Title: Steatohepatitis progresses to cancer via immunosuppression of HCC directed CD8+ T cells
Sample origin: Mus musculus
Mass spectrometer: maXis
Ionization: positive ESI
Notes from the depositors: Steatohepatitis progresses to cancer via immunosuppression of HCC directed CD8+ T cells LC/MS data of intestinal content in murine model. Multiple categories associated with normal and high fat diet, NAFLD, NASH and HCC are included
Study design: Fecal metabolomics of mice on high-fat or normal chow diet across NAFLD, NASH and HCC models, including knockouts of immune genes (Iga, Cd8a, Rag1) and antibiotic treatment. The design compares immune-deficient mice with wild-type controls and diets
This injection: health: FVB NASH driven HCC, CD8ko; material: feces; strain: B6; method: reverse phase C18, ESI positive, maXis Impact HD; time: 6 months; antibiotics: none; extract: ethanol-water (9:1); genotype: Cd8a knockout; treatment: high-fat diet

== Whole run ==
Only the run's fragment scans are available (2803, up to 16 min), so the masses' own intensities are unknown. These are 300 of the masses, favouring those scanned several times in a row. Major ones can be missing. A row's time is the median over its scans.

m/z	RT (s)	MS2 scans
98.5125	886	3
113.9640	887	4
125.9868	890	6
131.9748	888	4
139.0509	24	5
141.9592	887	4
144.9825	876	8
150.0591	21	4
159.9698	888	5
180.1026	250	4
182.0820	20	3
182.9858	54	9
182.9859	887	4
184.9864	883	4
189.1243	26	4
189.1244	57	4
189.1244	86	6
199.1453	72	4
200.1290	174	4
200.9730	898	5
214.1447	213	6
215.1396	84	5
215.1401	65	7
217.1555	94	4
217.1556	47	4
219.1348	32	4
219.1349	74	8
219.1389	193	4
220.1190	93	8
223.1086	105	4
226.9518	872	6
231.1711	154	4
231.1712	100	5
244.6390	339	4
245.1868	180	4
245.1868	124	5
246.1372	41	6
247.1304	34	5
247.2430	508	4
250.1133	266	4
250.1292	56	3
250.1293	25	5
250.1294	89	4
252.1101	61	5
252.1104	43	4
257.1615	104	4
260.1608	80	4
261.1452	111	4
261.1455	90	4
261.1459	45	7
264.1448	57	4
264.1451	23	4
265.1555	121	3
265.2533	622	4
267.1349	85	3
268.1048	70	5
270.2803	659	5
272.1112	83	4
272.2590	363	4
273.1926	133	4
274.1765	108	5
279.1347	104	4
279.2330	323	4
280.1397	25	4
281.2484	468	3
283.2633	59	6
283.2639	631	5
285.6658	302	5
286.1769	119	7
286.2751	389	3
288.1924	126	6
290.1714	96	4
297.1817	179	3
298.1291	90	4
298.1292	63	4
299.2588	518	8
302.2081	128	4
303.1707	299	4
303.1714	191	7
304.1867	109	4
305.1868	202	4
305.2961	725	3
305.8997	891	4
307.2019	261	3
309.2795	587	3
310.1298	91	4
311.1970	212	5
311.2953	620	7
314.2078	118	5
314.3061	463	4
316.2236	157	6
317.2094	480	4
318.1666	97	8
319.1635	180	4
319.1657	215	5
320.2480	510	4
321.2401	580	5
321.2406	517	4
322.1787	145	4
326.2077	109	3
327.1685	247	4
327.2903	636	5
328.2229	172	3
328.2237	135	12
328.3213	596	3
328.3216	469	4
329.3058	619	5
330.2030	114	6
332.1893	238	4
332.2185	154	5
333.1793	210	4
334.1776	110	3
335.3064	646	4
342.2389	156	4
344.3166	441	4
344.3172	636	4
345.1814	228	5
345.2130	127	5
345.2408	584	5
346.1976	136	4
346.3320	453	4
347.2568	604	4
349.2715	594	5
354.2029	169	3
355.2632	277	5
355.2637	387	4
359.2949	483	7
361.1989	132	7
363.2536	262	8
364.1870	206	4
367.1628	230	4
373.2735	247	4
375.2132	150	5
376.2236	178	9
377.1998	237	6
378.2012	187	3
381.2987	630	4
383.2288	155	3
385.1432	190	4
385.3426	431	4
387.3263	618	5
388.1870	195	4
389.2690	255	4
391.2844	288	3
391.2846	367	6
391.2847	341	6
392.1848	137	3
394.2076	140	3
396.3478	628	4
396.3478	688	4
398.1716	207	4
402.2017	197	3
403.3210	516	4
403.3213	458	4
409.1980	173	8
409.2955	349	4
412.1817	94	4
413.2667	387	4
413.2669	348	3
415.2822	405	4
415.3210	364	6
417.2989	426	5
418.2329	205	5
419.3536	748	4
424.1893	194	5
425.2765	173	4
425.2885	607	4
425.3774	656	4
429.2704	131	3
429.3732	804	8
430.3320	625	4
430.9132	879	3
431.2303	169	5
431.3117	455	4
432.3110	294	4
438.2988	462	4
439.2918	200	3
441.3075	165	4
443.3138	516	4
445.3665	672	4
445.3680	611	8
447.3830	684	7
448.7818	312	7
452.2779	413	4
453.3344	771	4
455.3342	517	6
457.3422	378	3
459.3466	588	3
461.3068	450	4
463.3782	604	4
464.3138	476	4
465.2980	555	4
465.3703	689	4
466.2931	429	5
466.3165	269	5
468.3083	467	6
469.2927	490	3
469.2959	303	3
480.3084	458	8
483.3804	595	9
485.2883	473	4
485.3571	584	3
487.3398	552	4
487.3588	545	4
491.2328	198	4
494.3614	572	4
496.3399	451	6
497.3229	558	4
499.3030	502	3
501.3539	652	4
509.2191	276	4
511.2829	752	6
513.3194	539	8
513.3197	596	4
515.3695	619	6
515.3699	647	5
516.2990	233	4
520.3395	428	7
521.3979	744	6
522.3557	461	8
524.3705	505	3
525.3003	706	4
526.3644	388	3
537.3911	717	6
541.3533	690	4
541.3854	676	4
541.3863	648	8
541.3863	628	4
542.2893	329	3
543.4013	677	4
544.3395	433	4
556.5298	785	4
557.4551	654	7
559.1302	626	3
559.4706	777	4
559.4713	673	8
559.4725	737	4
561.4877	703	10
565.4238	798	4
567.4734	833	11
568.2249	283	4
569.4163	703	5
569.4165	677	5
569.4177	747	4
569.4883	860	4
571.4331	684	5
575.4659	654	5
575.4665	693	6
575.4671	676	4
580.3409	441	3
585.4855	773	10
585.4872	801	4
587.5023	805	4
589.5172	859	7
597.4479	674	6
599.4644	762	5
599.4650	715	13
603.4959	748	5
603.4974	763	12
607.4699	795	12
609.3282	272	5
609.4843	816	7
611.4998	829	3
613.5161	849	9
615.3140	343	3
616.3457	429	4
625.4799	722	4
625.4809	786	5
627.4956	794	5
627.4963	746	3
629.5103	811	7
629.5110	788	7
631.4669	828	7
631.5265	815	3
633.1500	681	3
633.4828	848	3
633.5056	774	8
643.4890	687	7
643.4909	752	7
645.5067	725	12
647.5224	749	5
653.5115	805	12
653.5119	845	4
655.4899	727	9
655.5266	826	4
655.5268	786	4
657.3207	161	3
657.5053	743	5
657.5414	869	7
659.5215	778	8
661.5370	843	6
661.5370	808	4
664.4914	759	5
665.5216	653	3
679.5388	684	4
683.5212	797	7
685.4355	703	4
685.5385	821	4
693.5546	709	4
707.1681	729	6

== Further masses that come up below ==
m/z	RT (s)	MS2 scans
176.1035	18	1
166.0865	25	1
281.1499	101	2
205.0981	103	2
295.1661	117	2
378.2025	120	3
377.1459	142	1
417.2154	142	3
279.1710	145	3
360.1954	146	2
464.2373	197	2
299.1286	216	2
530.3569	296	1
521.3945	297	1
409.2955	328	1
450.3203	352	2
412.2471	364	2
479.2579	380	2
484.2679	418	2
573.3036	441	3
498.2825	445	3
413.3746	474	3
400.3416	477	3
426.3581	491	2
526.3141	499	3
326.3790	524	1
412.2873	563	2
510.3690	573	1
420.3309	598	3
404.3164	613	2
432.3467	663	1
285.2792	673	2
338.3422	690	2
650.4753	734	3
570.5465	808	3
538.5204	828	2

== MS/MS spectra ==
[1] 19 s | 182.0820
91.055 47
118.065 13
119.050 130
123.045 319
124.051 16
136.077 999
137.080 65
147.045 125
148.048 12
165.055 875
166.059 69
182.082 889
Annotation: [M+H]+, C9H11NO3, NC(Cc1ccc(O)cc1)C(=O)O, Tyrosine [level 2].
Fragment ions: 182.082 = precursor; 165.055 = C9H9O3+; 147.045 = C9H7O2+; 136.077 = C8H10NO+; 123.045 = C7H7O2+; 119.050 = C8H7O+; 91.055 = C7H7+

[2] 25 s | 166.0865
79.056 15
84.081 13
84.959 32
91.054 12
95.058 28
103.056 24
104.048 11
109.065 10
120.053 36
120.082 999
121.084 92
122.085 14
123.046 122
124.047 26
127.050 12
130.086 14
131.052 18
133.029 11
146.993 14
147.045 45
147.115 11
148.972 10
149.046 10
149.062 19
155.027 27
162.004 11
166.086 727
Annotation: [M+H]+ of C9H11NO2; best candidate, uncertain: Phenylalanine, NC(Cc1ccccc1)C(=O)O. A better scan would help confirm this.
Fragment ions: 166.086 = precursor; 123.046 = C7H7O2+; 120.082 = C8H10N+
Structure candidates for C9H11NO2 [M+H]+, most likely first: Phenylalanine, NC(Cc1ccccc1)C(=O)O 0.60; something else 0.40

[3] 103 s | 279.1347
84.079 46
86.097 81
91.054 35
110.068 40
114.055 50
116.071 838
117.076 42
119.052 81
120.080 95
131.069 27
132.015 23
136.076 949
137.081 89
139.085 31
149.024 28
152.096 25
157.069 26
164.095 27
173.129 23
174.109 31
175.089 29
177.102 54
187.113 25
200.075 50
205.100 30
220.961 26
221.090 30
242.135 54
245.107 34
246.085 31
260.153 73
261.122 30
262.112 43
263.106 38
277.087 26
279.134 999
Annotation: C14H18N2O4, [M+H]+: tyrosyl-proline or an isomer (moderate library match). NC(Cc1ccc(O)cc1)C(=O)N1CCCC1C(=O)O. (Organic acids and derivatives / Carboxylic acids and derivatives).
Fragment ions: 279.134 = precursor; 263.106 = C13H15N2O4+; 149.024 = C8H5O3+; 136.076 = C8H10NO+; 120.080 = C8H10N+; 116.071 = C5H10NO2+; 114.055 = C5H8NO2+; 91.054 = C7H7+; 86.097 = C5H12N+

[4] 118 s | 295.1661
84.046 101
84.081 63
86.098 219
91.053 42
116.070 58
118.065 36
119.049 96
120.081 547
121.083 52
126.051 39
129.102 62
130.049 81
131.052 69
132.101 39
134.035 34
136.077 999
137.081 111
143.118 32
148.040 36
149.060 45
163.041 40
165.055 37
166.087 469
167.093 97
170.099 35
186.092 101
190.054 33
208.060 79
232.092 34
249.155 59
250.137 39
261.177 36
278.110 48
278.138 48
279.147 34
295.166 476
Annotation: Formula C15H22N2O4, ion [M+H]+. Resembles H-Tyr-Leu-OH (CC(C)CC(NC(=O)C(N)Cc1ccc(O)cc1)C(=O)O) but not peak for peak; possibly an isomer. Compound class: Organic acids and derivatives > Carboxylic acids and derivatives.
Fragment ions: 295.166 = precursor; 278.138 = C15H20NO4+; 166.087 = C9H12NO2+; 136.077 = C8H10NO+; 129.102 = C6H13N2O+; 120.081 = C8H10N+; 119.049 = C8H7O+; 91.053 = C7H7+; 86.098 = C5H12N+; 84.081 = C5H10N+; 84.046 = C4H6NO+

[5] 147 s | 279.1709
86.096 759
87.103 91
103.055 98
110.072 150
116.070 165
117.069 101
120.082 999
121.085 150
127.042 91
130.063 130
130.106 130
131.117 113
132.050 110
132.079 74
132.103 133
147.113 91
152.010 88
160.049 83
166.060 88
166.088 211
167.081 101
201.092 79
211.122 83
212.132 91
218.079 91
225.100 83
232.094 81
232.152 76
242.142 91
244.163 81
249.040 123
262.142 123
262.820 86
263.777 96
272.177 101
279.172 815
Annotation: Likely H-Leu-Phe-OH, CC(C)CC(N)C(=O)NC(Cc1ccccc1)C(=O)O or a close isomer (C15H22N2O3, [M+H]+). Class: Carboxylic acids and derivatives.
Fragment ions: 279.172 = precursor; 211.122 = C14H15N2+; 201.092 = C13H13O2+; 167.081 = C8H11N2O2+; 166.088 = C9H12NO2+; 147.113 = C6H15N2O2+; 132.103 = C6H14NO2+; 131.117 = C6H15N2O+; 120.082 = C8H10N+; 117.069 = C9H9+; 116.070 = C5H10NO2+; 103.055 = C8H7+; 86.096 = C5H12N+
Structure candidates for C15H22N2O3 [M+H]+, most likely first: H-Leu-Phe-OH, CC(C)CC(N)C(=O)NC(Cc1ccccc1)C(=O)O 0.35; H-Ile-Phe, CCC(C)C(N)C(=O)NC(Cc1ccccc1)C(=O)O 0.12; H-Phe-Leu-OH, CC(C)CC(NC(=O)C(N)Cc1ccccc1)C(=O)O 0.04; 2-(2-aminohexanoylamino)-3-phenylpropanoic acid, CCCCC(N)C(=O)NC(Cc1ccccc1)C(=O)O 0.03; something else 0.46

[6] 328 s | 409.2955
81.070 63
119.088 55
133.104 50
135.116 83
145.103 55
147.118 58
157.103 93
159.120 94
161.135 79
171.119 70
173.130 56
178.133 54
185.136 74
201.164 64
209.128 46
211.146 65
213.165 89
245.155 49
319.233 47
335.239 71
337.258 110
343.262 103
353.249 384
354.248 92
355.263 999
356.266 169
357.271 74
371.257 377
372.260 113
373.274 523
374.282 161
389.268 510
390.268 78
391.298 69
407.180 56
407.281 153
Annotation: Likely Muricholic acid, CC(CCC(=O)O)C1CCC2C3C(O)C(O)C4CC(O)CCC4(C)C3CCC12C or a close isomer (C24H40O5, [M+H]+).

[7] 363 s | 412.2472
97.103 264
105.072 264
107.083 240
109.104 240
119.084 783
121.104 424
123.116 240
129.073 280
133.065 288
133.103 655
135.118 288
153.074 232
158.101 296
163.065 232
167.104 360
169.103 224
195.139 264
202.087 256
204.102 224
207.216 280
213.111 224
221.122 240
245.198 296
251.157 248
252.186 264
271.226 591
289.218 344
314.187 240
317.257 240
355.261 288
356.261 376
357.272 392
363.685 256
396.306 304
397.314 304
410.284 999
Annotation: LPE 13:0, C18H38NO7P, [M+H]+; lysophosphatidylethanolamine by its class-specific fragments.
Fragment ions: 314.187 = C16H29NO3P+; 271.226 = C16H31O3+; 204.102 = C12H14NO2+; 202.087 = C12H12NO2+; 195.139 = C12H19O2+; 169.103 = C13H13+; 135.118 = C10H15+; 133.103 = C10H13+; 133.065 = C9H9O+; 123.116 = C9H15+; 97.103 = C7H13+

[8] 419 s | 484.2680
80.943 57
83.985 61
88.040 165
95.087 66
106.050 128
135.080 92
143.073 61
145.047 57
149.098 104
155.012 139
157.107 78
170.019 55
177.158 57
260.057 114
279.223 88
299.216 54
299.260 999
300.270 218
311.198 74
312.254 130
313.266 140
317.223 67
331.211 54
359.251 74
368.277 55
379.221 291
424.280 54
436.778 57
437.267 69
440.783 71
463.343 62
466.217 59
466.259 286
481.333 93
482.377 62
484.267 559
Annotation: Tentatively the lipid LPS 15:0 (C21H42NO9P, [M+H]+).
Fragment ions: 484.267 = precursor; 466.259 = C21H41NO8P+; 331.211 = C17H31O6+; 317.223 = C17H34O3P+; 312.254 = C18H34NO3+; 311.198 = C14H32O5P+; 299.260 = C18H35O3+; 149.098 = C10H13O+; 135.080 = C9H11O+; 106.050 = C3H8NO3+; 95.087 = C7H11+; 88.040 = C3H6NO2+

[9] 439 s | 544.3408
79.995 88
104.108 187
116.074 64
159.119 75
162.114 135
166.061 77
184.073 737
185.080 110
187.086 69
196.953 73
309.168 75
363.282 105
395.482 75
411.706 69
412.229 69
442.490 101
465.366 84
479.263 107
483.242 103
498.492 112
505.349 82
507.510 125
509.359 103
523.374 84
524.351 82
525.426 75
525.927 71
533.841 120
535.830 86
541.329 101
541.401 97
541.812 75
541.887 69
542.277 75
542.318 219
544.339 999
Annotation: LPC 20:4, C28H50NO7P, [M+H]+; lysophosphatidylcholine by its class-specific fragments.
Fragment ions: 544.339 = precursor; 412.229 = C21H35NO5P+; 185.080 = C9H13O4+; 184.073 = C5H15NO4P+; 162.114 = C7H16NO3+; 159.119 = C12H15+; 104.108 = C5H14NO+

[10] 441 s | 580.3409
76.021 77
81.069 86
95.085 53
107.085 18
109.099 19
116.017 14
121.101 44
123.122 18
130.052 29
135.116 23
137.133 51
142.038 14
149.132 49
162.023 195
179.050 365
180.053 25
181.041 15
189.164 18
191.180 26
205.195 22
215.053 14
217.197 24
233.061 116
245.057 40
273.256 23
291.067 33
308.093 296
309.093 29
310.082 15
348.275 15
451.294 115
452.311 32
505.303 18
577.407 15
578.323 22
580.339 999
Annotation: Tentatively CC(C)=CCCC(C)=CCCC(C)=CCCC(C)=CCSCC(NC(=O)CCC(N)C(=O)O)C(=O)NCC(=O)O or a related isomer (C30H49N3O6S, [M+H]+). Class: Carboxylic acids and derivatives.
Fragment ions: 580.339 = precursor; 505.303 = C29H45O5S+; 273.256 = C15H33N2O2+; 245.057 = C12H9N2O4+; 217.197 = C16H25+; 205.195 = C15H25+; 191.180 = C14H23+; 189.164 = C14H21+; 162.023 = C5H8NO3S+; 149.132 = C11H17+; 137.133 = C10H17+; 135.116 = C10H15+; 130.052 = C5H8NO3+; 121.101 = C9H13+; 107.085 = C8H11+; 95.085 = C7H11+; 81.069 = C6H9+; 76.021 = C2H6NS+

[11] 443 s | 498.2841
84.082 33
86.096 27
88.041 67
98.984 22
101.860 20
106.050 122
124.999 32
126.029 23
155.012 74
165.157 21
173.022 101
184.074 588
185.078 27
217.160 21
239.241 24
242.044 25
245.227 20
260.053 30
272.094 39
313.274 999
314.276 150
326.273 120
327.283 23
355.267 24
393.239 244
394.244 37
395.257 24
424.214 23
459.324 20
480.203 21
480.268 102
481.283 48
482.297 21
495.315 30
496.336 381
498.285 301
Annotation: Tentatively the lipid LPS 16:0 (C22H44NO9P, [M+H]+).
Fragment ions: 498.285 = precursor; 393.239 = C19H38O6P+; 326.273 = C19H36NO3+; 313.274 = C19H37O3+; 184.074 = C5H15NO4P+; 173.022 = C3H10O6P+; 106.050 = C3H8NO3+; 88.041 = C3H6NO2+

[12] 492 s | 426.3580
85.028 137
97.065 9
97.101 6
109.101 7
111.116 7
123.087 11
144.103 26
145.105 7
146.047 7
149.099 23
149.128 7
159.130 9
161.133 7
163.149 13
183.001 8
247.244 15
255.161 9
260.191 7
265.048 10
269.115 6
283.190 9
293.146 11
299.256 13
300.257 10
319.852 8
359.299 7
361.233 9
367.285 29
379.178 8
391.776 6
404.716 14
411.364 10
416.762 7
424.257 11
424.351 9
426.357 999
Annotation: Level 3: CAR 18:1 | C25H47NO4 | [M+H]+.
Fragment ions: 426.357 = precursor; 367.285 = C22H39O4+; 359.299 = C24H39O2+; 300.257 = C17H34NO3+; 283.190 = C16H27O4+; 255.161 = C14H23O4+; 247.244 = C18H31+; 163.149 = C12H19+; 161.133 = C12H17+; 146.047 = C5H8NO4+; 144.103 = C7H14NO2+; 111.116 = C8H15+; 109.101 = C8H13+; 97.101 = C7H13+; 97.065 = C6H9O+; 85.028 = C4H5O2+

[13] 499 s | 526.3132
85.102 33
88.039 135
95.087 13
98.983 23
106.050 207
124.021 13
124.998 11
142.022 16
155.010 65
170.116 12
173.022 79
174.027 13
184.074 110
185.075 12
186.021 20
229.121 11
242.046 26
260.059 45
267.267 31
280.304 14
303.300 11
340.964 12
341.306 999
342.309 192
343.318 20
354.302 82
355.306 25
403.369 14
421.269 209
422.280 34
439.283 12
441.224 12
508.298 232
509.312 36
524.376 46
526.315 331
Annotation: Likely the lipid LPS 18:0 (C24H48NO9P, [M+H]+).
Fragment ions: 526.315 = precursor; 354.302 = C21H40NO3+; 341.306 = C21H41O3+; 184.074 = C5H15NO4P+; 155.010 = C3H8O5P+; 106.050 = C3H8NO3+; 88.039 = C3H6NO2+

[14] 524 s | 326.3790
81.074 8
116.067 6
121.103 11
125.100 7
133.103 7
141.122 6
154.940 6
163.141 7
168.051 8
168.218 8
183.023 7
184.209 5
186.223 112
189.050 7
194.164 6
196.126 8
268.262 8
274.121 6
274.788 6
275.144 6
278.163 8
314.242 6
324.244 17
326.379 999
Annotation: Tentatively Didecyl-dimethylammonium, CCCCCCCCCC[N+](C)(C)CCCCCCCCCC or a related isomer (C22H48N, [M]+). Class: Organonitrogen compounds.
Fragment ions: 326.379 = precursor; 186.223 = C12H28N+
Structure candidates for C22H48N [M]+, most likely first: Didecyl-dimethylammonium, CCCCCCCCCC[N+](C)(C)CCCCCCCCCC 0.39; something else 0.61

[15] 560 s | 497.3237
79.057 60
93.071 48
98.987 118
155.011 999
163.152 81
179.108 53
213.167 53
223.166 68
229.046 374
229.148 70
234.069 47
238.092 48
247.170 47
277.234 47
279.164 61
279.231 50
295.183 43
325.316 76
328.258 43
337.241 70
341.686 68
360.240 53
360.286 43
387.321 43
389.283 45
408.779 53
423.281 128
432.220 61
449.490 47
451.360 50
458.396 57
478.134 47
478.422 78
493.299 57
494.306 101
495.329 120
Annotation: Tentatively the lipid LPG O-18:1 (C24H49O8P, [M+H]+). A better scan would help confirm this.
Fragment ions: 389.283 = C21H42O4P+; 247.170 = C16H23O2+; 229.046 = C6H14O7P+; 213.167 = C16H21+; 179.108 = C11H15O2+; 155.011 = C3H8O5P+; 93.071 = C7H9+

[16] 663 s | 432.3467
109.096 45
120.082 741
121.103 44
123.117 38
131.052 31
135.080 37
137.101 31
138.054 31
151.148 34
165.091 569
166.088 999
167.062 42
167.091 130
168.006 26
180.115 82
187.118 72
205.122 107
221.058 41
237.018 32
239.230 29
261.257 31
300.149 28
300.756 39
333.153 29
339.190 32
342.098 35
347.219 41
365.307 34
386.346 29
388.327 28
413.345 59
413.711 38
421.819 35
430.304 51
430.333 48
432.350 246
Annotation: [M+H]+ of C27H45NO3: N-Stearoyl phenylalanine, CCCCCCCCCCCCCCCCCC(=O)NC(Cc1ccccc1)C(=O)O, or an isomer much like it.
Fragment ions: 432.350 = precursor; 205.122 = C13H17O2+; 166.088 = C9H12NO2+; 165.091 = C10H13O2+; 121.103 = C9H13+; 120.082 = C8H10N+

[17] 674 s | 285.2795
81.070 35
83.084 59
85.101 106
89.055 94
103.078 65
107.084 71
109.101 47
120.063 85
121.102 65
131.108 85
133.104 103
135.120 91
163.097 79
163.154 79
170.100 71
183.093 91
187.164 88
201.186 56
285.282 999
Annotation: Tentatively the lipid FA 17:0 methyl ester (C18H36O2, [M+H]+).

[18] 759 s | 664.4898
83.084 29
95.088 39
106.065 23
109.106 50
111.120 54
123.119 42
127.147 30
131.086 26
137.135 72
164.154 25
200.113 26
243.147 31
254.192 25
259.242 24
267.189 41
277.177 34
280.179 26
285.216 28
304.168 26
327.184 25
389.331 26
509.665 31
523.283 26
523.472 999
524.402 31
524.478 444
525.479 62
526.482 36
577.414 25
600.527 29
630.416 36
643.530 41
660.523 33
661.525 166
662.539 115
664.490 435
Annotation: PE 30:0, C35H70NO8P, [M+H]+; phosphatidylethanolamine by its class-specific fragments.
Fragment ions: 664.490 = precursor; 523.472 = C33H63O4+; 123.119 = C9H15+

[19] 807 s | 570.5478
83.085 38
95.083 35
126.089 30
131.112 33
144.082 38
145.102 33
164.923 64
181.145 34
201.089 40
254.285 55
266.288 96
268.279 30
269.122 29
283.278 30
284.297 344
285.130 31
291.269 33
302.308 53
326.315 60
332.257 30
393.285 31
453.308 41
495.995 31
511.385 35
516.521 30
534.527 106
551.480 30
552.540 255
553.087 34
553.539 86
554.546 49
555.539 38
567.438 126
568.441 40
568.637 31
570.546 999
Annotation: Likely the lipid Cer 35:0;O3 (C35H71NO4, [M+H]+).
Fragment ions: 570.546 = precursor; 552.540 = C35H70NO3+; 534.527 = C35H68NO2+; 516.521 = C35H66NO+; 302.308 = C18H40NO2+; 291.269 = C20H35O+; 284.297 = C18H38NO+; 266.288 = C18H36N+; 254.285 = C17H36N+; 145.102 = C11H13+; 83.085 = C6H11+

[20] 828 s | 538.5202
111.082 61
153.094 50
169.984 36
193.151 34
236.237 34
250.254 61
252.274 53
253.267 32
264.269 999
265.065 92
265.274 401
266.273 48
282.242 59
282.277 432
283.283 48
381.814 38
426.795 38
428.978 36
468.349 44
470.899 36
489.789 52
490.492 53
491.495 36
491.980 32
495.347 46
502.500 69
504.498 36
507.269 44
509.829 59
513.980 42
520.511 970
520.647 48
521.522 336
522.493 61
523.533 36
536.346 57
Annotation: Level 3: Cer 18:1;O2/16:0 | C34H67NO3 | [M+H]+.
Fragment ions: 522.493 = C33H64NO3+; 520.511 = C34H66NO2+; 502.500 = C34H64NO+; 282.242 = C17H32NO2+; 264.269 = C18H34N+; 250.254 = C17H32N+; 111.082 = C7H11O+

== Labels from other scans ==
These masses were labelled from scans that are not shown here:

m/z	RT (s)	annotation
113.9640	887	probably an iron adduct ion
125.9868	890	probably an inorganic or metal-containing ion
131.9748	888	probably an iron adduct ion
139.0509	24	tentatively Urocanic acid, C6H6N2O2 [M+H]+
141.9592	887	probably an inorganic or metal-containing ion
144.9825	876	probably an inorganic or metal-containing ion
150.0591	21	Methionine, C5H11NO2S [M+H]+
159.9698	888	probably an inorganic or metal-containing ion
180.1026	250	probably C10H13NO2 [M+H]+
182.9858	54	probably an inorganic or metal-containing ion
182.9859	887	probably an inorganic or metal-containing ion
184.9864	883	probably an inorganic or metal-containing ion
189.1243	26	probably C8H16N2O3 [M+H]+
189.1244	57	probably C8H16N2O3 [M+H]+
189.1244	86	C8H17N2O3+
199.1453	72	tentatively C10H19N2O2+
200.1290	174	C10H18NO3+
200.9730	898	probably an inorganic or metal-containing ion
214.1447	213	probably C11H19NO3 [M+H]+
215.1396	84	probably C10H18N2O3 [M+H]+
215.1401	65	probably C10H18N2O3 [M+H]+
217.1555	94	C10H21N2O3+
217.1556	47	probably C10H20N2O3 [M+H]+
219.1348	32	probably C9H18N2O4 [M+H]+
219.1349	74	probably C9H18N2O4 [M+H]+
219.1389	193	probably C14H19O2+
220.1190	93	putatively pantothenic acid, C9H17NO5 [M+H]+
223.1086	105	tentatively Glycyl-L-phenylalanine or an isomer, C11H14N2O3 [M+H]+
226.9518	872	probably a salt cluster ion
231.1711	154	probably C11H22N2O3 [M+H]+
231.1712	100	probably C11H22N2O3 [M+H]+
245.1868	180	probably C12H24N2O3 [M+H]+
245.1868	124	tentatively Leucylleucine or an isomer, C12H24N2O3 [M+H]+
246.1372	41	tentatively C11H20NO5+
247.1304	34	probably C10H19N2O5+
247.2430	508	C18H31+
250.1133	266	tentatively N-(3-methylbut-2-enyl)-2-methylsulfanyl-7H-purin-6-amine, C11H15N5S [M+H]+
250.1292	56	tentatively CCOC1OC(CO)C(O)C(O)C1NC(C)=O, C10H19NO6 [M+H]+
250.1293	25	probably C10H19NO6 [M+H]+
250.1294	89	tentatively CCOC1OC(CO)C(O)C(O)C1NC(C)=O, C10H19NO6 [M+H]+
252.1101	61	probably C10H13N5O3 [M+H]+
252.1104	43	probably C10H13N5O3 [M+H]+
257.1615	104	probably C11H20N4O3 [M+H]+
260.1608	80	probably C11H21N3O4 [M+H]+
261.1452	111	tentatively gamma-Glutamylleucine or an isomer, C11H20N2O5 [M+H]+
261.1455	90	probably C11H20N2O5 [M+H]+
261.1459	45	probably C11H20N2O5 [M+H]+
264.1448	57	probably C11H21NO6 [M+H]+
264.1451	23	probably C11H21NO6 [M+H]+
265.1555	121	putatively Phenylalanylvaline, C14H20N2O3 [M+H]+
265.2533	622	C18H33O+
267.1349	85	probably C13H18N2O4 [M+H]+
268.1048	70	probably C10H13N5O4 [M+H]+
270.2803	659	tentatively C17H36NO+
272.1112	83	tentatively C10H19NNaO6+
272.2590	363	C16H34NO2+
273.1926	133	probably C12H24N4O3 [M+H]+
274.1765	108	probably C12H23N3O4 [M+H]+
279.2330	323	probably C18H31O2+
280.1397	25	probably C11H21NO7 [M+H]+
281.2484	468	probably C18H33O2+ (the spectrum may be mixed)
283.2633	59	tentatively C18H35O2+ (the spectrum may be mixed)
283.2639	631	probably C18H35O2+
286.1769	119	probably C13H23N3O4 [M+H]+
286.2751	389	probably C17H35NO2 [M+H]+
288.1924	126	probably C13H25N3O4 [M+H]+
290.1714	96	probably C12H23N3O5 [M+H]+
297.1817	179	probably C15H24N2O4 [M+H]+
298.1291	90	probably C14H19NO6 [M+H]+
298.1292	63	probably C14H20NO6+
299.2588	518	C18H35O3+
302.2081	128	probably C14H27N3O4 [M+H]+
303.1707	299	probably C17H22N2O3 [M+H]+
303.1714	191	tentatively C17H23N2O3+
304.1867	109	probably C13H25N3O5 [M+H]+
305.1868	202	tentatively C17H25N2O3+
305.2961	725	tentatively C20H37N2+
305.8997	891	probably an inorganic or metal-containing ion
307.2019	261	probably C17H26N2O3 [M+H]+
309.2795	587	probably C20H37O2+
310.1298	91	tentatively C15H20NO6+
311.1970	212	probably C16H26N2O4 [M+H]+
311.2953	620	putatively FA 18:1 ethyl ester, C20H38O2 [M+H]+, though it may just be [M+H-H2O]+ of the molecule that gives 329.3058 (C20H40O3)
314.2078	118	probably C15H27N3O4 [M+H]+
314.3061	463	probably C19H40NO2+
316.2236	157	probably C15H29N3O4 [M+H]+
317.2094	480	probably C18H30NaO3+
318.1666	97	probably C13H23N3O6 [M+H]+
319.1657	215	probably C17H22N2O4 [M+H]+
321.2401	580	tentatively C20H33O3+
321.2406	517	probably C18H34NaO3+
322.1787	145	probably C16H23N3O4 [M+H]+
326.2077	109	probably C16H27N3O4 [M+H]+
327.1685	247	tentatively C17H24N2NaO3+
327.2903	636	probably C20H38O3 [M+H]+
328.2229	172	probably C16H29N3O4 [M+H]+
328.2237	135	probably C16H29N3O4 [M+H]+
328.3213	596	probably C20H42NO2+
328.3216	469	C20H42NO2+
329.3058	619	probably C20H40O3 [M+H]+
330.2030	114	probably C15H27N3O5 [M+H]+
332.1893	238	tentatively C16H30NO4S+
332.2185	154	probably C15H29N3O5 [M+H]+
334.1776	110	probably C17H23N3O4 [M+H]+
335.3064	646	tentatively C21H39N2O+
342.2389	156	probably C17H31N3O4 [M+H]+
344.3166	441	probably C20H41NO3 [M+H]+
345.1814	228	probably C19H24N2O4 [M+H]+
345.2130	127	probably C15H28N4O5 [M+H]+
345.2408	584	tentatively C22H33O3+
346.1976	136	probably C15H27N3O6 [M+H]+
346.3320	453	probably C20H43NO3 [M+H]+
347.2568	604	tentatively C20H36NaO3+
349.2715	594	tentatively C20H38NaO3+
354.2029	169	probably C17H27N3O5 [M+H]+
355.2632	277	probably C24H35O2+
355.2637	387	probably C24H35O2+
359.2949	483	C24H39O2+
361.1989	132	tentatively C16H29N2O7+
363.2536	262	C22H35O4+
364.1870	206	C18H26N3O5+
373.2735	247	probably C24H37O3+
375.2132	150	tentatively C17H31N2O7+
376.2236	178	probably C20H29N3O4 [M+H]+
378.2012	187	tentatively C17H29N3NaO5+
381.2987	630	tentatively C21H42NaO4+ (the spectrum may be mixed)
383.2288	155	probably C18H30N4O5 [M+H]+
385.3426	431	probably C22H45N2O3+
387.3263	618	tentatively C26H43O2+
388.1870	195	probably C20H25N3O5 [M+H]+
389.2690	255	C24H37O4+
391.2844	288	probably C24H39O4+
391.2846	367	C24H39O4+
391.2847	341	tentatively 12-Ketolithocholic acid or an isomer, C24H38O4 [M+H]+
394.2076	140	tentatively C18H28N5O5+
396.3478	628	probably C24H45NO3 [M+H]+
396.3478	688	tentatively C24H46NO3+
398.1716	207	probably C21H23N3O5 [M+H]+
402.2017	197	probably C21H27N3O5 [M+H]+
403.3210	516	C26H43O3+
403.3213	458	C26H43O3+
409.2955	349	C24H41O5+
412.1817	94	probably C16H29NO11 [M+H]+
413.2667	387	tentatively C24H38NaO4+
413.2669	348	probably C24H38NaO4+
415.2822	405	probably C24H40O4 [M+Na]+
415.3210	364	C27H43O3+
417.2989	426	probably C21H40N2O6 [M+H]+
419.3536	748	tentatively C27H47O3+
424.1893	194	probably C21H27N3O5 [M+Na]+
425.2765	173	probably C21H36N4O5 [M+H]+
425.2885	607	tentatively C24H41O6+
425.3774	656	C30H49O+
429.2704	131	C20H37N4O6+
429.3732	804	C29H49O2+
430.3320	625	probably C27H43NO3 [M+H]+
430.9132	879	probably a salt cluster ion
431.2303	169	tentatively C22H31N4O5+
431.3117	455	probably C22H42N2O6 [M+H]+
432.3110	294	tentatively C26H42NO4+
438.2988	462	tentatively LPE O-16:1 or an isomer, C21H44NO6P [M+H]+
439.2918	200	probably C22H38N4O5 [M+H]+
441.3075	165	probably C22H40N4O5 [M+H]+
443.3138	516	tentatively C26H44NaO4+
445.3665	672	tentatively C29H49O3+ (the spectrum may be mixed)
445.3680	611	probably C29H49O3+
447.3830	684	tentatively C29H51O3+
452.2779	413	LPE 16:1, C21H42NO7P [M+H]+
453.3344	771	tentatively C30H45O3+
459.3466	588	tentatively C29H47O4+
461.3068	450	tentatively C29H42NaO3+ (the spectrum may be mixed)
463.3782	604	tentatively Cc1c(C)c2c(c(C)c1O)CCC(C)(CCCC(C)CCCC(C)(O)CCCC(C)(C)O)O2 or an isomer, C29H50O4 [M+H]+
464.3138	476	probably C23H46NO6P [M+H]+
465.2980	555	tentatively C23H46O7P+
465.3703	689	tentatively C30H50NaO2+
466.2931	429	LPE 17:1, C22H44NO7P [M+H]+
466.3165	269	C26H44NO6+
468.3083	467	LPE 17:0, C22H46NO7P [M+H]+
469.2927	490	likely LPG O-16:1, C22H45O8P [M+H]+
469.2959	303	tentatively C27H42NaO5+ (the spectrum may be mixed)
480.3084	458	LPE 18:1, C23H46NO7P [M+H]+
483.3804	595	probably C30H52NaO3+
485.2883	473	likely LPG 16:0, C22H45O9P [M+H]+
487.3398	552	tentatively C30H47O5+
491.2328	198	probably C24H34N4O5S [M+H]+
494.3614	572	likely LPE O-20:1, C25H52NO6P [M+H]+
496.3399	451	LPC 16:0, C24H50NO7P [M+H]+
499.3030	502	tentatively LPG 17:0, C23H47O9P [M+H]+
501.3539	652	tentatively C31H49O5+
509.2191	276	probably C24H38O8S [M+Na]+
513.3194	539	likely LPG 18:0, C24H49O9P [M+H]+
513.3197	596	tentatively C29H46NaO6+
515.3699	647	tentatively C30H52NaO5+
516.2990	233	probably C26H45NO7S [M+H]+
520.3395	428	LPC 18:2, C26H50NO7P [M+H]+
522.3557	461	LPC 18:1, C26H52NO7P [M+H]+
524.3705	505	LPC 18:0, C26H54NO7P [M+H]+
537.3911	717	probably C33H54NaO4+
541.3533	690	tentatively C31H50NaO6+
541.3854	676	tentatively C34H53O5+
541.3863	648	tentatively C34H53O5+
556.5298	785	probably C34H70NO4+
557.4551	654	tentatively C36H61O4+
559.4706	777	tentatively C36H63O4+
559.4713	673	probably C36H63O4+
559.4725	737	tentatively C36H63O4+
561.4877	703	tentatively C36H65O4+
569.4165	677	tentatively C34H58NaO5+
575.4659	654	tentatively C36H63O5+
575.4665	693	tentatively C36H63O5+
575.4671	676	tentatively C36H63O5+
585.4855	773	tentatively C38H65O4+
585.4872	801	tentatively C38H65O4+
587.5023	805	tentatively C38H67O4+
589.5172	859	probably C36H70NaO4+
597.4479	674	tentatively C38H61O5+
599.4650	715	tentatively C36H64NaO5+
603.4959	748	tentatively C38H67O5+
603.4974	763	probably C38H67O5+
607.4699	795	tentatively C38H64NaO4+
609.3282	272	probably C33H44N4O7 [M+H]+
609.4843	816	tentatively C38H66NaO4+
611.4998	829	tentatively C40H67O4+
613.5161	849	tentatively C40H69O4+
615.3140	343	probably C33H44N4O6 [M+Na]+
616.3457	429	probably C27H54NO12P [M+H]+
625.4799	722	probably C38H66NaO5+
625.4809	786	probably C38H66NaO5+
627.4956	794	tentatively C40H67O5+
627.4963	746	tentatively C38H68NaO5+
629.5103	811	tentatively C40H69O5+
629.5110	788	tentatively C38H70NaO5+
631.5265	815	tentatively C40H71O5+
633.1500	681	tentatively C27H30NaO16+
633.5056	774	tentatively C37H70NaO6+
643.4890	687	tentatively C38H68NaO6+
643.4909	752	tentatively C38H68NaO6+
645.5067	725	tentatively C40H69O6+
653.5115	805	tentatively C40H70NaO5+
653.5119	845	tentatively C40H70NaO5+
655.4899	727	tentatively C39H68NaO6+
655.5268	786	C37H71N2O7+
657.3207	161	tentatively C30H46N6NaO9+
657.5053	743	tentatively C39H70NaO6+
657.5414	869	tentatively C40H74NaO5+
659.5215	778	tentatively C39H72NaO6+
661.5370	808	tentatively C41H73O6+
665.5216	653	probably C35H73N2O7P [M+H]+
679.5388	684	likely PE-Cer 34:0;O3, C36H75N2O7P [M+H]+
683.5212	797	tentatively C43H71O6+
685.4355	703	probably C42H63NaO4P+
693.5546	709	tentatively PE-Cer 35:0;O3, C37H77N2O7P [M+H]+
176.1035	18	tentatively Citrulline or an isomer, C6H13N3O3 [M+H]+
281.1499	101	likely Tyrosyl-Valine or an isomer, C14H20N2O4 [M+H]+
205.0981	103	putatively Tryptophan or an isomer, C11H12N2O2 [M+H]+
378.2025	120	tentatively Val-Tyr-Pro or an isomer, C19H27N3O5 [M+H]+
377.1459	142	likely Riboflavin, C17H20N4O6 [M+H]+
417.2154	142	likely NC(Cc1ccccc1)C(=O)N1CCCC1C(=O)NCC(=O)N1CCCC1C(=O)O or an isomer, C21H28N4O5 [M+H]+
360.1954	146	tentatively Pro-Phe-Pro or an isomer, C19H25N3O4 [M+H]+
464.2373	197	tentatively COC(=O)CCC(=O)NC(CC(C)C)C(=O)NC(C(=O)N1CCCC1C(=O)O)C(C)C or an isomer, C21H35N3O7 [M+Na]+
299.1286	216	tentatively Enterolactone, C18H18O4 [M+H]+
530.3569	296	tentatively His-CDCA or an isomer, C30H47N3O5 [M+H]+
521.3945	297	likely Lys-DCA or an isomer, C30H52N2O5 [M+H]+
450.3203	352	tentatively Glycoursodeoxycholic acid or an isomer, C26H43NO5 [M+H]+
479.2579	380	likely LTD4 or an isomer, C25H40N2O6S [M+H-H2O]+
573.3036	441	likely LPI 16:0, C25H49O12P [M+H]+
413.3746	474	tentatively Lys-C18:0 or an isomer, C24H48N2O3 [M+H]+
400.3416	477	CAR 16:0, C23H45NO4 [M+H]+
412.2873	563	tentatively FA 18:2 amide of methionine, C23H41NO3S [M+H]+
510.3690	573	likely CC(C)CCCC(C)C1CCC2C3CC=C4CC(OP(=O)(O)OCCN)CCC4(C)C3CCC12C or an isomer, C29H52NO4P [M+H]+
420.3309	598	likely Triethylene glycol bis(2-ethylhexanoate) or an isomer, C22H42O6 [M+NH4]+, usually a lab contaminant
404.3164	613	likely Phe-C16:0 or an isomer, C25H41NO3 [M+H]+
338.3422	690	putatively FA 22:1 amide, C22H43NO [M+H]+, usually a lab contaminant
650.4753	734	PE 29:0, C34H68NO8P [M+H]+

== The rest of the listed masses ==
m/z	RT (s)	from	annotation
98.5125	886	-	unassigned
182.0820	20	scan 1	putatively Tyrosine, C9H11NO3 [M+H]+
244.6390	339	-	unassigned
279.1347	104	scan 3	tentatively tyrosyl-proline or an isomer, C14H18N2O4 [M+H]+
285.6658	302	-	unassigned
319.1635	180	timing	probably [M+Na]+ of the molecule that gives 297.1817 (C15H24N2O4)
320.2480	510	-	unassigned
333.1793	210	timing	probably [M+Na]+ of the molecule that gives 311.1970 (C16H26N2O4)
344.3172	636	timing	probably [M+NH4]+ of the molecule that gives 327.2903 (C20H38O3)
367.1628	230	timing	probably [M+Na]+ of the molecule that gives 345.1814 (C19H24N2O4)
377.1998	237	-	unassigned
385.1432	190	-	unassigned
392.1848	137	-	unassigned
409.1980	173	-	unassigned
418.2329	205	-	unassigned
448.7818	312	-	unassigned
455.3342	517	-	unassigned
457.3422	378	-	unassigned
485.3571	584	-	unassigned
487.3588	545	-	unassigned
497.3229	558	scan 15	tentatively LPG O-18:1, C24H49O8P [M+H]+
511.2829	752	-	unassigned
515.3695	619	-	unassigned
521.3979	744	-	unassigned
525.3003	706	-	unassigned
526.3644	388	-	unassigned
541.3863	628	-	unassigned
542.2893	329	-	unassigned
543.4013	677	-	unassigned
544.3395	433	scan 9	LPC 20:4, C28H50NO7P [M+H]+
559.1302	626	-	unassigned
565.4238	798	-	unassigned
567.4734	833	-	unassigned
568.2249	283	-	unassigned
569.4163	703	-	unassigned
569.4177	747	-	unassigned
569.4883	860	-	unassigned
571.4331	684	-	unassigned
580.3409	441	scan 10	tentatively CC(C)=CCCC(C)=CCCC(C)=CCCC(C)=CCSCC(NC(=O)CCC(N)C(=O)O)C(=O)NCC(=O)O or an isomer, C30H49N3O6S [M+H]+
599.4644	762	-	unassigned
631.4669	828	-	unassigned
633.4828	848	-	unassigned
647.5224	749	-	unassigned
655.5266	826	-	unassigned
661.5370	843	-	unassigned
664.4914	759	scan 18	PE 30:0, C35H70NO8P [M+H]+
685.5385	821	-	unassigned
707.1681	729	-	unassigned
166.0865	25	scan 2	tentatively Phenylalanine, C9H11NO2 [M+H]+
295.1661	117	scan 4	tentatively H-Tyr-Leu-OH or an isomer, C15H22N2O4 [M+H]+
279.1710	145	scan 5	likely H-Leu-Phe-OH or an isomer, C15H22N2O3 [M+H]+
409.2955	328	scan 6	likely Muricholic acid or an isomer, C24H40O5 [M+H]+
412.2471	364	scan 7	LPE 13:0, C18H38NO7P [M+H]+
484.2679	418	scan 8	tentatively LPS 15:0, C21H42NO9P [M+H]+
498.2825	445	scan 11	tentatively LPS 16:0, C22H44NO9P [M+H]+
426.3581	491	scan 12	CAR 18:1, C25H47NO4 [M+H]+
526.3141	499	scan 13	likely LPS 18:0, C24H48NO9P [M+H]+
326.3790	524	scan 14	tentatively Didecyl-dimethylammonium or an isomer, C22H48N [M]+, usually a lab contaminant
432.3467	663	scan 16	N-Stearoyl phenylalanine or an isomer, C27H45NO3 [M+H]+
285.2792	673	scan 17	tentatively FA 17:0 methyl ester, C18H36O2 [M+H]+
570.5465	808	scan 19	likely Cer 35:0;O3, C35H71NO4 [M+H]+
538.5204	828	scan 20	Cer 18:1;O2/16:0, C34H67NO3 [M+H]+

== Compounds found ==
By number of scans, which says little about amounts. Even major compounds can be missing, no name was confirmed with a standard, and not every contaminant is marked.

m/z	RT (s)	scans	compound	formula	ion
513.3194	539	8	likely LPG 18:0	C24H49O9P	[M+H]+
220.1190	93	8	putatively pantothenic acid	C9H17NO5	[M+H]+
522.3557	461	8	LPC 18:1	C26H52NO7P	[M+H]+
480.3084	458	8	LPE 18:1	C23H46NO7P	[M+H]+
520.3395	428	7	LPC 18:2	C26H50NO7P	[M+H]+
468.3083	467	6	LPE 17:0	C22H46NO7P	[M+H]+
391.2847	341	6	tentatively 12-Ketolithocholic acid or an isomer	C24H38O4	[M+H]+
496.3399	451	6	LPC 16:0	C24H50NO7P	[M+H]+
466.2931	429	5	LPE 17:1	C22H44NO7P	[M+H]+
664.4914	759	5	PE 30:0	C35H70NO8P	[M+H]+
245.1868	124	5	tentatively Leucylleucine or an isomer	C12H24N2O3	[M+H]+
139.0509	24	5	tentatively Urocanic acid	C6H6N2O2	[M+H]+
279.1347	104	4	tentatively tyrosyl-proline or an isomer	C14H18N2O4	[M+H]+
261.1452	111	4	tentatively gamma-Glutamylleucine or an isomer	C11H20N2O5	[M+H]+
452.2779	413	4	LPE 16:1	C21H42NO7P	[M+H]+
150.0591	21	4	Methionine	C5H11NO2S	[M+H]+
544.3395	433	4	LPC 20:4	C28H50NO7P	[M+H]+
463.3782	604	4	tentatively Cc1c(C)c2c(c(C)c1O)CCC(C)(CCCC(C)CCCC(C)(O)CCCC(C)(C)O)O2 or an isomer	C29H50O4	[M+H]+
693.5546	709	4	tentatively PE-Cer 35:0;O3	C37H77N2O7P	[M+H]+
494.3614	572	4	likely LPE O-20:1	C25H52NO6P	[M+H]+
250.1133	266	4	tentatively N-(3-methylbut-2-enyl)-2-methylsulfanyl-7H-purin-6-amine	C11H15N5S	[M+H]+
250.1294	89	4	tentatively CCOC1OC(CO)C(O)C(O)C1NC(C)=O	C10H19NO6	[M+H]+
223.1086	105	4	tentatively Glycyl-L-phenylalanine or an isomer	C11H14N2O3	[M+H]+
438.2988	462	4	tentatively LPE O-16:1 or an isomer	C21H44NO6P	[M+H]+
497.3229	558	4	tentatively LPG O-18:1	C24H49O8P	[M+H]+
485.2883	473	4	likely LPG 16:0	C22H45O9P	[M+H]+
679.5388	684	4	likely PE-Cer 34:0;O3	C36H75N2O7P	[M+H]+
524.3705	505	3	LPC 18:0	C26H54NO7P	[M+H]+
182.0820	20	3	putatively Tyrosine	C9H11NO3	[M+H]+
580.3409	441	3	tentatively CC(C)=CCCC(C)=CCCC(C)=CCCC(C)=CCSCC(NC(=O)CCC(N)C(=O)O)C(=O)NCC(=O)O or an isomer	C30H49N3O6S	[M+H]+
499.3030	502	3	tentatively LPG 17:0	C23H47O9P	[M+H]+
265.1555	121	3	putatively Phenylalanylvaline	C14H20N2O3	[M+H]+
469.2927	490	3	likely LPG O-16:1	C22H45O8P	[M+H]+
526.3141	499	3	likely LPS 18:0	C24H48NO9P	[M+H]+
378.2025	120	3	tentatively Val-Tyr-Pro or an isomer	C19H27N3O5	[M+H]+
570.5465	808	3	likely Cer 35:0;O3	C35H71NO4	[M+H]+
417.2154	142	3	likely NC(Cc1ccccc1)C(=O)N1CCCC1C(=O)NCC(=O)N1CCCC1C(=O)O or an isomer	C21H28N4O5	[M+H]+
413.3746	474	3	tentatively Lys-C18:0 or an isomer	C24H48N2O3	[M+H]+
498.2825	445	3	tentatively LPS 16:0	C22H44NO9P	[M+H]+
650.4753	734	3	PE 29:0	C34H68NO8P	[M+H]+
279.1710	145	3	likely H-Leu-Phe-OH or an isomer	C15H22N2O3	[M+H]+
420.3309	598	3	likely Triethylene glycol bis(2-ethylhexanoate) or an isomer, usually a lab contaminant	C22H42O6	[M+NH4]+
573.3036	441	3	likely LPI 16:0	C25H49O12P	[M+H]+
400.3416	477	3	CAR 16:0	C23H45NO4	[M+H]+
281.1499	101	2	likely Tyrosyl-Valine or an isomer	C14H20N2O4	[M+H]+
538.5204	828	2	Cer 18:1;O2/16:0	C34H67NO3	[M+H]+
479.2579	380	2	likely LTD4 or an isomer	C25H40N2O6S	[M+H-H2O]+
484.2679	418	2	tentatively LPS 15:0	C21H42NO9P	[M+H]+
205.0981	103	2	putatively Tryptophan or an isomer	C11H12N2O2	[M+H]+
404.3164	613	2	likely Phe-C16:0 or an isomer	C25H41NO3	[M+H]+
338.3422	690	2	putatively FA 22:1 amide, usually a lab contaminant	C22H43NO	[M+H]+
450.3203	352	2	tentatively Glycoursodeoxycholic acid or an isomer	C26H43NO5	[M+H]+
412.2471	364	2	LPE 13:0	C18H38NO7P	[M+H]+
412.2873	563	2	tentatively FA 18:2 amide of methionine	C23H41NO3S	[M+H]+
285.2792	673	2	tentatively FA 17:0 methyl ester	C18H36O2	[M+H]+
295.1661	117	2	tentatively H-Tyr-Leu-OH or an isomer	C15H22N2O4	[M+H]+
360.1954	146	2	tentatively Pro-Phe-Pro or an isomer	C19H25N3O4	[M+H]+
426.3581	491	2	CAR 18:1	C25H47NO4	[M+H]+
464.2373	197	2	tentatively COC(=O)CCC(=O)NC(CC(C)C)C(=O)NC(C(=O)N1CCCC1C(=O)O)C(C)C or an isomer	C21H35N3O7	[M+Na]+
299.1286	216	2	tentatively Enterolactone	C18H18O4	[M+H]+
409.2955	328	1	likely Muricholic acid or an isomer	C24H40O5	[M+H]+
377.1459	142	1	likely Riboflavin	C17H20N4O6	[M+H]+
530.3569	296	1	tentatively His-CDCA or an isomer	C30H47N3O5	[M+H]+
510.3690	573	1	likely CC(C)CCCC(C)C1CCC2C3CC=C4CC(OP(=O)(O)OCCN)CCC4(C)C3CCC12C or an isomer	C29H52NO4P	[M+H]+
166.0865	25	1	tentatively Phenylalanine	C9H11NO2	[M+H]+
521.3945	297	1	likely Lys-DCA or an isomer	C30H52N2O5	[M+H]+
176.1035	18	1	tentatively Citrulline or an isomer	C6H13N3O3	[M+H]+
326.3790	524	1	tentatively Didecyl-dimethylammonium or an isomer, usually a lab contaminant	C22H48N	[M]+
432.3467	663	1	N-Stearoyl phenylalanine or an isomer	C27H45NO3	[M+H]+